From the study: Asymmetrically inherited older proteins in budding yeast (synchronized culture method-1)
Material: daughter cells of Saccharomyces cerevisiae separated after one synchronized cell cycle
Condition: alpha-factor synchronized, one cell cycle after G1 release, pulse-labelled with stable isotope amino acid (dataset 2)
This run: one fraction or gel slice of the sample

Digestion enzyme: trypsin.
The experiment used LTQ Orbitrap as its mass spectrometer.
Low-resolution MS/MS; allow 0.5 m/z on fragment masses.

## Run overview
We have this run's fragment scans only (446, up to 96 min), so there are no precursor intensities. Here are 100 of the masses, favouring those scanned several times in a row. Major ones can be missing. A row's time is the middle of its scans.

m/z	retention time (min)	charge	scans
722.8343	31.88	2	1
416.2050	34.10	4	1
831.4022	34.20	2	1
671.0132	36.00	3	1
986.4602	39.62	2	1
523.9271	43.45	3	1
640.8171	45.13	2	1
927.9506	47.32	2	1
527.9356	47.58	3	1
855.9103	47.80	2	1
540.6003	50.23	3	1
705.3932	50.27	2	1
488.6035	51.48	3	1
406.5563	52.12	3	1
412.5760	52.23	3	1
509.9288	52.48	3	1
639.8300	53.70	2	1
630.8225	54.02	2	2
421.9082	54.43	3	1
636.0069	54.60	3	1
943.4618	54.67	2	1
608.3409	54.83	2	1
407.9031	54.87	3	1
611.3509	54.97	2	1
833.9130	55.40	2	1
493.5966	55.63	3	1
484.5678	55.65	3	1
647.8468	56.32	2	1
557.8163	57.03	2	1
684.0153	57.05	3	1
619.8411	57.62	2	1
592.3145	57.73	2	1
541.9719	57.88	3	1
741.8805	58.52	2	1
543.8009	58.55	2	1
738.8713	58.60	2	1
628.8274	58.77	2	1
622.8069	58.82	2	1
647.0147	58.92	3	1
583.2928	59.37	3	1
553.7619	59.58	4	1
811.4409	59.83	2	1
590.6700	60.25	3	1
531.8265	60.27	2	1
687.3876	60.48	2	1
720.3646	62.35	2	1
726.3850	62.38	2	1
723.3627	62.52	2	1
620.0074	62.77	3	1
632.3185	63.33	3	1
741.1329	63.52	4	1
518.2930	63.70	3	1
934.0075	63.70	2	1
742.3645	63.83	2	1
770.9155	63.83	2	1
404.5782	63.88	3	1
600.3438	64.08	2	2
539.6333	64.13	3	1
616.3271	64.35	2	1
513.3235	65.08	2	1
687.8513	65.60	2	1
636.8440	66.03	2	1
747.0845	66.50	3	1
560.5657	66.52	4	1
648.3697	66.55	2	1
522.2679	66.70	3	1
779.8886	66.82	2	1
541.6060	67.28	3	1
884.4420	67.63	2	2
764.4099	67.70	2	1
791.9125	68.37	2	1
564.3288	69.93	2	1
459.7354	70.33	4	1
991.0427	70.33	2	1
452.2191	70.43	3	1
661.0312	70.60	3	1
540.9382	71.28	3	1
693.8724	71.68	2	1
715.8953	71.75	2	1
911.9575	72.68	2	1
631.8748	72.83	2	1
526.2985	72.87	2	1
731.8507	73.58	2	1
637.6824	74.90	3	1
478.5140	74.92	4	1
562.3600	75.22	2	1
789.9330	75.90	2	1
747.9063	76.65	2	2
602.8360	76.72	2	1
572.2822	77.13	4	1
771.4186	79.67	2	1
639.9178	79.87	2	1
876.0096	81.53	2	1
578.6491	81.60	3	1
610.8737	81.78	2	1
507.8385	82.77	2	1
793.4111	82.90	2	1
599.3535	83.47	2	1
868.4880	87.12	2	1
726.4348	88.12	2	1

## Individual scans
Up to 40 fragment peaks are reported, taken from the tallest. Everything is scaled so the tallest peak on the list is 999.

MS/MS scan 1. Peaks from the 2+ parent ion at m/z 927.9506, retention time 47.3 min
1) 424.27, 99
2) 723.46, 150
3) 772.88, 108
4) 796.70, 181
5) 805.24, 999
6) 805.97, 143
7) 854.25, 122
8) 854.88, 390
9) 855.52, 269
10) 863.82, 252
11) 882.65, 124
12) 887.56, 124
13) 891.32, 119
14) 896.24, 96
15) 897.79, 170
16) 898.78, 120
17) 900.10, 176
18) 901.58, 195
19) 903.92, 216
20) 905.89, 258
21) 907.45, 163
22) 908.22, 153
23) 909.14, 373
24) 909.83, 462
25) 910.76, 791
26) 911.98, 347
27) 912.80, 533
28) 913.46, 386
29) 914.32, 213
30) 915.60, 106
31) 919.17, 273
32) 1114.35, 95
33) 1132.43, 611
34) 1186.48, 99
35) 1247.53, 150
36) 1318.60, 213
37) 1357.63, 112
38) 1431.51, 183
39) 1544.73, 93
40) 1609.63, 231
Proposed peptide: NPVILADAC[Carbamidomethyl]C[Carbamidomethyl]SRHDVK [0.99]
Source protein: Pyruvate decarboxylase isozyme 1 (PDC1, P06169)
Annotated peaks:
- 805.24: b14++
- 1132.43: y9
- 854.88: b15++
- 919.17: precursor-H2O++
- 1609.63: b14
- 1318.60: y11
- 901.58: y7
- 1431.51: y12
- 723.46: b7
- 1247.53: y10
- 1357.63: b12
- 772.88: y13++
- 424.27: b4
- 1114.35: b10
- 1544.73: y13

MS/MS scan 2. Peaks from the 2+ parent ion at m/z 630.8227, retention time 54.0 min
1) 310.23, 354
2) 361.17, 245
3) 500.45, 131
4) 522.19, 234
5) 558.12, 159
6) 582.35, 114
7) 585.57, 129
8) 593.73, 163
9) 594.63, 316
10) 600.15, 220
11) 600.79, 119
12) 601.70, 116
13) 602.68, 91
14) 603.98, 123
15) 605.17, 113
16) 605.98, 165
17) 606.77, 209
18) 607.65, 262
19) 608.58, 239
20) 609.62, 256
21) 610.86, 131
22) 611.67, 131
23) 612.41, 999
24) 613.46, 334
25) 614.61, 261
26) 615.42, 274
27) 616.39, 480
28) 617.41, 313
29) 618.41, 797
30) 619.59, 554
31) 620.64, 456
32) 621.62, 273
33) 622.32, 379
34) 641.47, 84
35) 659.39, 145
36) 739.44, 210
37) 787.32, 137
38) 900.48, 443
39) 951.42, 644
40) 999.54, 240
Proposed peptide: NFVLQHPDYK [0.99]
Source protein: Glutamate--cysteine ligase (GSH1, P32477)
Annotated peaks:
- 951.42: b8
- 900.48: y7
- 622.32: precursor-H2O++
- 310.23: y2
- 361.17: b3
- 999.54: y8
- 522.19: y4
- 739.44: b6
- 659.39: y5
- 787.32: y6
- 500.45: y8++

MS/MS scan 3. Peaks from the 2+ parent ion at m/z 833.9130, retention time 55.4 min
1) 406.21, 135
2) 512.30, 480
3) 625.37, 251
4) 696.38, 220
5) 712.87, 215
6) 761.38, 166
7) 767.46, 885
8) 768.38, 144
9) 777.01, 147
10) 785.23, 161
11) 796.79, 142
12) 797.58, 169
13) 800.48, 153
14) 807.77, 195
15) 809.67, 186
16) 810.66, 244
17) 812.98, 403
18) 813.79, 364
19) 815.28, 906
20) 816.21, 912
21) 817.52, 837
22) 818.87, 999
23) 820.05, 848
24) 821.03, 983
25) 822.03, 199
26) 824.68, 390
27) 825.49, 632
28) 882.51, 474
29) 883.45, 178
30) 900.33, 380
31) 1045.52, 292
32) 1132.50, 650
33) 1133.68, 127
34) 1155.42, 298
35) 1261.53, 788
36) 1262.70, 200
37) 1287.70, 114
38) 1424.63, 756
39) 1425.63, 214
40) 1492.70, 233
Proposed peptide: NKYESYDAALSLHR [0.99]
Source protein: Fatty acid synthase subunit alpha (FAS2, P19097)
Annotated peaks:
- 767.46: y7
- 1261.53: y11
- 1424.63: y12
- 1132.50: y10
- 512.30: y4
- 882.51: y8
- 824.68: precursor-H2O++
- 900.33: b7
- 1155.42: b10
- 1045.52: y9
- 625.37: y5
- 1492.70: b13
- 696.38: y6
- 712.87: y12++
- 1425.63: y12 M+1
- 1262.70: y11 M+1
- 883.45: y8 M+1
- 785.23: b6
- 777.01: y13++
- 406.21: b3
- 1133.68: y10 M+1

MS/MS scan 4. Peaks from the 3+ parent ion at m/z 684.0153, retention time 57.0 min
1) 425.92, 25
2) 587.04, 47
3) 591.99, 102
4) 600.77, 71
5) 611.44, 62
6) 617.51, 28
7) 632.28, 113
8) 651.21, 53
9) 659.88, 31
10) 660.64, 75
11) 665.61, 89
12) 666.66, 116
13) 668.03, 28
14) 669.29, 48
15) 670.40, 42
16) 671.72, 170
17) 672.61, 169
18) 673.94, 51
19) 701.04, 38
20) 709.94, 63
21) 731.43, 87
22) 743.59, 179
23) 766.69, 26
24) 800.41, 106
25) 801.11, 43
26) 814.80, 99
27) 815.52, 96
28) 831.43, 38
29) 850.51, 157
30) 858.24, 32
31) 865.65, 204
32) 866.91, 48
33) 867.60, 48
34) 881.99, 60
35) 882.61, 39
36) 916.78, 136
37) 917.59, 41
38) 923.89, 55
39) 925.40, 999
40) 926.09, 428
Proposed peptide: SISYNPSQHSVLVNEANGK[Label:13C(6)] [0.90]
Source protein: Coatomer subunit alpha (COP1, P53622)
Annotated peaks:
- 925.40: y17++
- 743.59: y14++
- 850.51: y8
- 800.41: y15++
- 591.99: b11-H2O++
- 731.43: b7-H2O
- 600.77: b11++
- 881.99: y16++

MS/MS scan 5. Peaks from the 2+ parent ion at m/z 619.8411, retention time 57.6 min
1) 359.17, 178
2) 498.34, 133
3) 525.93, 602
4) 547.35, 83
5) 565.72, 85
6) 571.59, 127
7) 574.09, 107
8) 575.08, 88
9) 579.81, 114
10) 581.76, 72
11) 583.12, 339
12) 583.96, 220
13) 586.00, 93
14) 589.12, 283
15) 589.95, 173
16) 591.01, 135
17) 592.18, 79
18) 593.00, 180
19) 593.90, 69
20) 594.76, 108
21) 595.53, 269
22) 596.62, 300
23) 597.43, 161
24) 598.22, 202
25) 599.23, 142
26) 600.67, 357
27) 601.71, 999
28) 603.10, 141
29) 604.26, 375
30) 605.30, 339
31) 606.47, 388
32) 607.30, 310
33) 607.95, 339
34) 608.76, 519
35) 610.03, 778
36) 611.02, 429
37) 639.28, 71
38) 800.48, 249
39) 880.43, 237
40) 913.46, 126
Proposed peptide: TSHLSLQIPDK [0.95]
Source protein: Mannosyl-oligosaccharide glucosidase (CWH41, P53008)
Annotated peaks:
- 525.93: y9++
- 800.48: y7
- 880.43: b8
- 359.17: y3
- 913.46: y8
- 639.28: b6

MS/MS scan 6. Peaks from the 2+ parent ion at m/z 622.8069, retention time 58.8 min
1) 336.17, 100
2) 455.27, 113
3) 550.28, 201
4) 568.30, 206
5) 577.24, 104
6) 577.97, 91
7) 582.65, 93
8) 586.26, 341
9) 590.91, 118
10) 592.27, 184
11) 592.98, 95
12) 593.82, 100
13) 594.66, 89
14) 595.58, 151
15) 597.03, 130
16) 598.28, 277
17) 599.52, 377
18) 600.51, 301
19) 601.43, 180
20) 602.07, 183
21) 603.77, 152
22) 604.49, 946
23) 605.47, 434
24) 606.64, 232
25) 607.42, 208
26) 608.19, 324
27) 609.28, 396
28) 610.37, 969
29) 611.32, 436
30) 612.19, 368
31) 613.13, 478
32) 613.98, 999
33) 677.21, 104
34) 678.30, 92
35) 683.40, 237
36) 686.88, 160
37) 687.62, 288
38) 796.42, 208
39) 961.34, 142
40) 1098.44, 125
Proposed peptide: YGDLLDFHHK [0.99]
Source protein: Presequence protease, mitochondrial (CYM1, P32898)
Annotated peaks:
- 613.98: precursor-H2O++
- 683.40: y5
- 796.42: y6
- 568.30: y4
- 550.28: y4-H2O
- 961.34: b8
- 1098.44: b9
- 455.27: y7++
- 677.21: b6
- 336.17: b3

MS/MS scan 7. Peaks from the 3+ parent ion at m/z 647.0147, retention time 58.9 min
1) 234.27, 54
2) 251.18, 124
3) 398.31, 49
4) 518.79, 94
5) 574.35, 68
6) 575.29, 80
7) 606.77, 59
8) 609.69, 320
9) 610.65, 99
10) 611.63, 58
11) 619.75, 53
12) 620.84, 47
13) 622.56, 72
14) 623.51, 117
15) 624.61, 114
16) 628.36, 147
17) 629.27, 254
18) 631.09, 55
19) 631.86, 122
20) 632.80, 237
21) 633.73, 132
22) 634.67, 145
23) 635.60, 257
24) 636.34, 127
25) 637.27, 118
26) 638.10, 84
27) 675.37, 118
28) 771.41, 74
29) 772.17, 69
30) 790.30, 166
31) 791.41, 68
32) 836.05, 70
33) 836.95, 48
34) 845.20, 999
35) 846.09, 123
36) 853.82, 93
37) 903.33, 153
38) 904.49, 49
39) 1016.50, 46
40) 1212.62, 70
Proposed peptide: IHFNSKPVIIDTNPESK [0.99]
Source protein: ATP-dependent RNA helicase MAK5 (MAK5, P38112)
Annotated peaks:
- 845.20: y15++
- 609.69: y16+++
- 632.80: b11++
- 790.30: y7
- 903.33: y8
- 251.18: b2
- 675.37: y6
- 518.79: b9++
- 853.82: b15++
- 575.29: b10++
- 771.41: y14++
- 1212.62: y11
- 836.05: y15-H2O++
- 791.41: y7 M+1
- 574.35: y5
- 606.77: y11++
- 234.27: y2
- 398.31: b3
- 1016.50: y9

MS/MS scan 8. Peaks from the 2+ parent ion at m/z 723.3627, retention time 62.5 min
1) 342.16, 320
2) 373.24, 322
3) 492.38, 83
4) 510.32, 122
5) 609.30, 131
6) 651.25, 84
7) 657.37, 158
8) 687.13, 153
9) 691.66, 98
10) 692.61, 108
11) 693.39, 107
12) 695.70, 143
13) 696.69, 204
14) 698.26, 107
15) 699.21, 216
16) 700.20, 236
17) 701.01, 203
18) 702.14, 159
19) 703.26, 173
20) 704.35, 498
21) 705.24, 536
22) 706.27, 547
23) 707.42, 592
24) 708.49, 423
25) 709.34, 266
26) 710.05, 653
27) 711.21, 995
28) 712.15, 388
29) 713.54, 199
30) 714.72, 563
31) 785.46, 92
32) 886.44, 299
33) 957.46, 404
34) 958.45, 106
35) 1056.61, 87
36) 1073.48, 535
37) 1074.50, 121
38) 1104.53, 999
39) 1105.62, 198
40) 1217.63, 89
Proposed peptide: NNIFATQFHPEK [0.99]
Source protein: Imidazole glycerol phosphate synthase hisHF (HIS7, P33734)
Annotated peaks:
- 1104.53: y9
- 714.72: precursor-H2O++
- 1073.48: b9
- 957.46: y8
- 373.24: y3
- 342.16: b3
- 886.44: y7
- 1105.62: y9 M+1
- 657.37: y5
- 609.30: y10++
- 510.32: y4
- 1074.50: b9 M+1
- 958.45: y8 M+1
- 785.46: y6
- 1217.63: y10

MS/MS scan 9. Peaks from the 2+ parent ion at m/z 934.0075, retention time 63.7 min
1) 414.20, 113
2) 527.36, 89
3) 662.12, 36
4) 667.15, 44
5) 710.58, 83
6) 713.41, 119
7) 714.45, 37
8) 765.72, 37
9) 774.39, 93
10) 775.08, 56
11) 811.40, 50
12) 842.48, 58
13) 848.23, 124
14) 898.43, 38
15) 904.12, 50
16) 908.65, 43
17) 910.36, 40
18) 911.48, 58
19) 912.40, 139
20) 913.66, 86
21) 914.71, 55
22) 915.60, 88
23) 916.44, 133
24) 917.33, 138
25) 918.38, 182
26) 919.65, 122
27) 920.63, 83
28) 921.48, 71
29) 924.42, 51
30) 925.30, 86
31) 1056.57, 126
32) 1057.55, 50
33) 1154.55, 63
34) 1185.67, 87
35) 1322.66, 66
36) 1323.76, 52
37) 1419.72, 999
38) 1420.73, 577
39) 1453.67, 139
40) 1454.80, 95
Proposed peptide: TAFKPHELTESVLPAAR [0.99]
Source protein: Cytochrome b-c1 complex subunit 2, mitochondrial (QCR2, P07257)
Annotated peaks:
- 1419.72: y13
- 1420.73: y13 M+1
- 1453.67: b13
- 1056.57: y10
- 848.23: y15++
- 713.41: y7
- 414.20: y4
- 1454.80: b13 M+1
- 774.39: y14++
- 527.36: y5 or b5-H2O
- 1185.67: y11
- 925.30: precursor-H2O++
- 710.58: y13++
- 1154.55: b10
- 842.48: y8
- 924.42: b8
- 1057.55: y10 M+1
- 811.40: b7
- 714.45: y7 M+1

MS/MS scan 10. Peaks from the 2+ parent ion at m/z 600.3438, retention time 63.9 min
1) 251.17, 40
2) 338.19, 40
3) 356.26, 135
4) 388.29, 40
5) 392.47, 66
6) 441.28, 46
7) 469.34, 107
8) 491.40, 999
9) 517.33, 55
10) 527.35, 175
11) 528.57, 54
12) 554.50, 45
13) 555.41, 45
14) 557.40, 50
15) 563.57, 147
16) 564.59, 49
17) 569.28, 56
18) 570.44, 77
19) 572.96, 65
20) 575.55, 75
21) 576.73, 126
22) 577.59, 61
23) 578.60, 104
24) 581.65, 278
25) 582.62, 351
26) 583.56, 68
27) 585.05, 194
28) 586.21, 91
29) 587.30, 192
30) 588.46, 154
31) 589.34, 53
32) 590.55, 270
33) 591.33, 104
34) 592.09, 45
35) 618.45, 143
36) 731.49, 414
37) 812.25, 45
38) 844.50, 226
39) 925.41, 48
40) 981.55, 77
Proposed peptide: FAHILTELQK [0.99]
Source protein: Protein SEY1 (SEY1, Q99287)
Annotated peaks:
- 491.40: y8++
- 731.49: y6
- 844.50: y7
- 618.45: y5
- 356.26: b3
- 469.34: b4
- 981.55: y8
- 517.33: y4
- 441.28: a4
- 554.50: a5
- 338.19: b3-H2O
- 388.29: y3

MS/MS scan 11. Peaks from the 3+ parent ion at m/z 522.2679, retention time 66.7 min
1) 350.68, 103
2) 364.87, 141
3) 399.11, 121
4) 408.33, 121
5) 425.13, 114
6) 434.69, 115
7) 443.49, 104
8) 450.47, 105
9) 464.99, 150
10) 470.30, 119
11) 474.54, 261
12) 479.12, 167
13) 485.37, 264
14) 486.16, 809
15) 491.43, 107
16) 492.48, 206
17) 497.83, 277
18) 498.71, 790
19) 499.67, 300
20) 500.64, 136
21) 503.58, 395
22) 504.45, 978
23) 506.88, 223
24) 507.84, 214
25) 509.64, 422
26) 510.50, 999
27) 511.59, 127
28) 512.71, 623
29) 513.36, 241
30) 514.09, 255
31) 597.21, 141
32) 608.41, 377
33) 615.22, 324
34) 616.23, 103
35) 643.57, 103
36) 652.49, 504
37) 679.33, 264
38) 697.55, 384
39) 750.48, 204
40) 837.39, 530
Proposed peptide: C[Carbamidomethyl]TTDHISAAGVWLK[Label:13C(6)] [0.99]
Source protein: Homocitrate dehydratase, mitochondrial (ACO2, P39533)
Annotated peaks:
- 498.71: b10-H2O++
- 837.39: y8
- 652.49: y12++
- 608.41: y5
- 615.22: b5
- 679.33: y6
- 750.48: y7
- 479.12: b9++
- 597.21: b5-H2O
- 364.87: b6++
- 408.33: b7++
- 399.11: b7-H2O++
- 470.30: b9-H2O++
- 434.69: b8-H2O++
- 616.23: b5 M+1

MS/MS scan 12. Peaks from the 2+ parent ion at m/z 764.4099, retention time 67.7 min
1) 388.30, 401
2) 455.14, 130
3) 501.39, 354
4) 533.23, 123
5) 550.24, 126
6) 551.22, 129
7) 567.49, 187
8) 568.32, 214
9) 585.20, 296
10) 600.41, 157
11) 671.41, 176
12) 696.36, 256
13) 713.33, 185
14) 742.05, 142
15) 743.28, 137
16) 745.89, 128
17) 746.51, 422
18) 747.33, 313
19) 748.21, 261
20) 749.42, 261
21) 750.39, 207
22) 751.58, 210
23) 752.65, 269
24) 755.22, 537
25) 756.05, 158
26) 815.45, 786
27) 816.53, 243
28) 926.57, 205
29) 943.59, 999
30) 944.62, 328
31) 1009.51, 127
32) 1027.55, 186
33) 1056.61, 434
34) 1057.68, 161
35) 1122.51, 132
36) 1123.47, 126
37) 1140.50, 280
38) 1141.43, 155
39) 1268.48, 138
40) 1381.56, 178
Proposed peptide: GGNDQIQGSAVIGAIK [0.99]
Source protein: Replication factor C subunit 3 (RFC3, P38629)
Annotated peaks:
- 943.59: y10
- 815.45: y9
- 755.22: precursor-H2O++
- 1056.61: y11
- 388.30: y4
- 501.39: y5
- 944.62: y10 M+1
- 585.20: b6
- 1140.50: b12
- 696.36: b7-NH3
- 816.53: y9 M+1
- 568.32: b6-NH3
- 926.57: y10-NH3
- 1027.55: b11
- 713.33: b7
- 1381.56: b15
- 671.41: y7
- 1057.68: y11 M+1
- 600.41: y6
- 1141.43: b12 M+1
- 1268.48: b14
- 1122.51: b12-H2O
- 455.14: b5-NH3
- 1009.51: b11-H2O

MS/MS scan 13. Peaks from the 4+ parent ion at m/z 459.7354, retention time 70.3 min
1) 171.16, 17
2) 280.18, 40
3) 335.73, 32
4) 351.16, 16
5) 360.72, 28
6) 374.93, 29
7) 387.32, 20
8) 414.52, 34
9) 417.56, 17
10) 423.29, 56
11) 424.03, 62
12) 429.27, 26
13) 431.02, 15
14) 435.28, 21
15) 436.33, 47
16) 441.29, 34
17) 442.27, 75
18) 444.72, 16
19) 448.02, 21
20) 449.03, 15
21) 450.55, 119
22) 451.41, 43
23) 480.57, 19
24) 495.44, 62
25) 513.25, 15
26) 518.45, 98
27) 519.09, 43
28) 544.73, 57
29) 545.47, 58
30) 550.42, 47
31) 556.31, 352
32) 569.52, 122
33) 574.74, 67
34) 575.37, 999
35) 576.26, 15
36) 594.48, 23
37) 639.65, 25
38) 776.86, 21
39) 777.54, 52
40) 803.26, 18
Proposed peptide: IGINNHVVWDEAHFGK [0.99]
Source protein: Dolichyl-phosphate-mannose--protein mannosyltransferase 2 (PMT2, P31382)
Annotated peaks:
- 556.31: y14+++
- 518.45: y13+++
- 574.74: b10++
- 544.73: y9++
- 280.18: y5++
- 374.93: b7++
- 594.48: y10++
- 776.86: y13++

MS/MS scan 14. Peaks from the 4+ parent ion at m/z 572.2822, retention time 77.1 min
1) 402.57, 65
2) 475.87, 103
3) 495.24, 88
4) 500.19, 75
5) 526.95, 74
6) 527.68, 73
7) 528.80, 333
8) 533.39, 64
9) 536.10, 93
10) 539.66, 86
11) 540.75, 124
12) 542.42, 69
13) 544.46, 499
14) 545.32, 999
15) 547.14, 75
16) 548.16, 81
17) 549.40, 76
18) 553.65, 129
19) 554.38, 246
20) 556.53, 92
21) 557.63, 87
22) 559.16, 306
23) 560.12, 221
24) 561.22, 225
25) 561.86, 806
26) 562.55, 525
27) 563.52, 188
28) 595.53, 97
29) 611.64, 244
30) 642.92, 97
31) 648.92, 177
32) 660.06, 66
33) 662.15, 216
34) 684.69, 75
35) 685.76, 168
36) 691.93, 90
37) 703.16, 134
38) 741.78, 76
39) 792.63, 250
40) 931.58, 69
Proposed peptide: GGVEC[Carbamidomethyl]TVTC[Carbamidomethyl]TVGDLHAITPHR[Label:13C(6)] [0.99]
Source protein: Pro-apoptotic serine protease NMA111 (NMA111, P53920)
Annotated peaks:
- 561.86: y10++ or y15+++
- 528.80: y14+++
- 792.63: y14++
- 611.64: y11++ or b12++
- 662.15: y12++
- 648.92: y17+++
- 703.16: b7 or b20+++
- 475.87: y8++
- 595.53: y16+++
- 691.93: y18+++
- 495.24: y13+++
- 741.78: y13++

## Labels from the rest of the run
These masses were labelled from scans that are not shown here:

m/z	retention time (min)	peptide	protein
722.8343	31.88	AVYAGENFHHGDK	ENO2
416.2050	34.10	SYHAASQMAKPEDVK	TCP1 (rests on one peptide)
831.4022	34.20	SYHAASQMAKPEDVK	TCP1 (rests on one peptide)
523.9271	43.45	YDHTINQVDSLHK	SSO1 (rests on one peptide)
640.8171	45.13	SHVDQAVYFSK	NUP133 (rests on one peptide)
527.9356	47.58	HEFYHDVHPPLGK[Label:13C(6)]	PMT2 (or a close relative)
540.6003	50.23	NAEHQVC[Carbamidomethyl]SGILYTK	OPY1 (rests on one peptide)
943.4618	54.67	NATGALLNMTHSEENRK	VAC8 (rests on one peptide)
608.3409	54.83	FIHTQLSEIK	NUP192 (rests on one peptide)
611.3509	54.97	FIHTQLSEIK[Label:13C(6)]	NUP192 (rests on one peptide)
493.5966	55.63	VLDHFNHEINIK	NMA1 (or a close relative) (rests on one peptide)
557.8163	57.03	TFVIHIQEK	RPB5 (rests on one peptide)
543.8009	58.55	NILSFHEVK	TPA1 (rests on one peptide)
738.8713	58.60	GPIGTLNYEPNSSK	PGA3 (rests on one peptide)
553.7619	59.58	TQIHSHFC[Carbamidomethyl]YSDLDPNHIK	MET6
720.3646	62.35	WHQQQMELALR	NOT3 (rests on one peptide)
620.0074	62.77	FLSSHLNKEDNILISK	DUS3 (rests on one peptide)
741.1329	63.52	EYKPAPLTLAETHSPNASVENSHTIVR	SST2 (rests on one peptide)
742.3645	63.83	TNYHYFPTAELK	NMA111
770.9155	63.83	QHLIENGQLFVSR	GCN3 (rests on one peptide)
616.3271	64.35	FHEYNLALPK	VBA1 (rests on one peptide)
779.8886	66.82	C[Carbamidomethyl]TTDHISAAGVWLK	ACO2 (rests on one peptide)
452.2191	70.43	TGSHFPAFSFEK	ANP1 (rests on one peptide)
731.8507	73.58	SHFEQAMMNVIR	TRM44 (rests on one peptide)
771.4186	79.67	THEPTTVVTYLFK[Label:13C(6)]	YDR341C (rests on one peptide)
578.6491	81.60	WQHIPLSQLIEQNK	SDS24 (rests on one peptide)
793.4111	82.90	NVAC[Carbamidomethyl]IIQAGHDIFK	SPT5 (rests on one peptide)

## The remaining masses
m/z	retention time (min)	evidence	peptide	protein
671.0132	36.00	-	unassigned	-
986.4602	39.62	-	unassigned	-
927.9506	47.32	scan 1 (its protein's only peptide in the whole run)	NPVILADAC[Carbamidomethyl]C[Carbamidomethyl]SRHDVK	PDC1 (rests on one peptide)
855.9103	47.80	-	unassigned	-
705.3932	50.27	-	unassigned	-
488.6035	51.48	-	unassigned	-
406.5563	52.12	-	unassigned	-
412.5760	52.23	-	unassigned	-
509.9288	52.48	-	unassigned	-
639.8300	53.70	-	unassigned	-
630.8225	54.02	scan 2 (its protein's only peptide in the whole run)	NFVLQHPDYK	GSH1 (rests on one peptide)
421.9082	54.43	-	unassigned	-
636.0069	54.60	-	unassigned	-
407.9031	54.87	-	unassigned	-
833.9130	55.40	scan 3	NKYESYDAALSLHR	FAS2
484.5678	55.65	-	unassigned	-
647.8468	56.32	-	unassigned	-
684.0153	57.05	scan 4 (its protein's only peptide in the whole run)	SISYNPSQHSVLVNEANGK[Label:13C(6)]	COP1 (rests on one peptide)
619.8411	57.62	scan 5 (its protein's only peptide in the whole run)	TSHLSLQIPDK	CWH41 (rests on one peptide)
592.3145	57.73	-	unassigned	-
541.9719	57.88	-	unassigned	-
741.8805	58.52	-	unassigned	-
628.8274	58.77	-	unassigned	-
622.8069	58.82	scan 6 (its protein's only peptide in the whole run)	YGDLLDFHHK	CYM1 (rests on one peptide)
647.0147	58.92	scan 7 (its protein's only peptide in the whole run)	IHFNSKPVIIDTNPESK	MAK5 (rests on one peptide)
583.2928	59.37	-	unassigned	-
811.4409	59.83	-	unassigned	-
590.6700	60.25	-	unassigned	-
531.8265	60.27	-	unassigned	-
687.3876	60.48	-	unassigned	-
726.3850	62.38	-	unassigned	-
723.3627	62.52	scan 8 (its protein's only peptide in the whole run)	NNIFATQFHPEK	HIS7 (rests on one peptide)
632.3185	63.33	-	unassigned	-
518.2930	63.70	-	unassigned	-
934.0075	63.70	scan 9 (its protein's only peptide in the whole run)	TAFKPHELTESVLPAAR	QCR2 (rests on one peptide)
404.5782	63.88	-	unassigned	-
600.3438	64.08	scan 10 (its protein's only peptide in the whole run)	FAHILTELQK	SEY1 (rests on one peptide)
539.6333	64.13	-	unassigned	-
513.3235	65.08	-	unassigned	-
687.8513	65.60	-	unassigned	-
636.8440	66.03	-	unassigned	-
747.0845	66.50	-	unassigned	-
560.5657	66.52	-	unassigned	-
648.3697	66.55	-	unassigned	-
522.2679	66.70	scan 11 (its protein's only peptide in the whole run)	C[Carbamidomethyl]TTDHISAAGVWLK[Label:13C(6)]	ACO2 (rests on one peptide)
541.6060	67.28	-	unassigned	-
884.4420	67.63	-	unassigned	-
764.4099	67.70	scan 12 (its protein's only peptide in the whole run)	GGNDQIQGSAVIGAIK	RFC3 (rests on one peptide)
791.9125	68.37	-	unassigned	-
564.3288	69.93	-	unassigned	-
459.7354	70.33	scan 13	IGINNHVVWDEAHFGK	PMT2
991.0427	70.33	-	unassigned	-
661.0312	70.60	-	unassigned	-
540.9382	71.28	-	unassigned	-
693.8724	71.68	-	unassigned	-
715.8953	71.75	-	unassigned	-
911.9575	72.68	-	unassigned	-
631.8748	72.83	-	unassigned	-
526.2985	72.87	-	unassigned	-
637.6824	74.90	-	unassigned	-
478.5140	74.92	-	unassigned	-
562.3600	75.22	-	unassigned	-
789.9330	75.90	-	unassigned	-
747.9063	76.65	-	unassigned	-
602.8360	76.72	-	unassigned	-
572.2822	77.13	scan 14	GGVEC[Carbamidomethyl]TVTC[Carbamidomethyl]TVGDLHAITPHR[Label:13C(6)]	NMA111
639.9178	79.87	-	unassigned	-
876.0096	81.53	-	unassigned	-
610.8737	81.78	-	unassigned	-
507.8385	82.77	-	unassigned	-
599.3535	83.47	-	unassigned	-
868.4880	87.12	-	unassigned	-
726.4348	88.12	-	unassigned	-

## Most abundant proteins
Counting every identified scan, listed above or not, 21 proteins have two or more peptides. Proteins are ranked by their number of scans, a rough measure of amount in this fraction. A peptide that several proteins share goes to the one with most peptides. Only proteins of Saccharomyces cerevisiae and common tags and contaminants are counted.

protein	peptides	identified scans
Phosphoglycerate kinase (PGK1, P00560)	3	5
Pro-apoptotic serine protease NMA111 (NMA111, P53920)	2	5
Fructose-bisphosphate aldolase (FBA1, P14540)	2	5
Fatty acid synthase subunit alpha (FAS2, P19097)	3	4
Elongation factor 2 (EFT1, P32324)	3	4
Enolase 2 (ENO2, P00925)	3	4
Magnesium-activated aldehyde dehydrogenase, cytosolic (ALD6, P54115)	3	4
Acetolactate synthase small subunit, mitochondrial (ILV6, P25605)	2	4
5-methyltetrahydropteroyltriglutamate--homocysteine methyltransferase (MET6, P05694)	2	4
Ribosome-associated molecular chaperone SSB2 (SSB2, P40150)	3	3
Pyruvate kinase 1 (CDC19, P00549)	3	3
Dolichyl-phosphate-mannose--protein mannosyltransferase 2 (PMT2, P31382)	2	3
Elongation factor 1-alpha (TEF1, P02994)	2	2
3-isopropylmalate dehydratase (LEU1, P07264)	2	2
Small ribosomal subunit protein uS3 (RPS3, P05750)	2	2
ATP-dependent 6-phosphofructokinase subunit beta (PFK2, P16862)	2	2
Importin subunit beta-4 (KAP123, P40069)	2	2
GMP synthase [glutamine-hydrolyzing] (GUA1, P38625)	2	2
Mitochondrial phosphate carrier protein (MIR1, P23641)	2	2
Large ribosomal subunit protein uL11A (RPL12A, P0CX53)	2	2
Protein SCP160 (SCP160, P06105)	2	2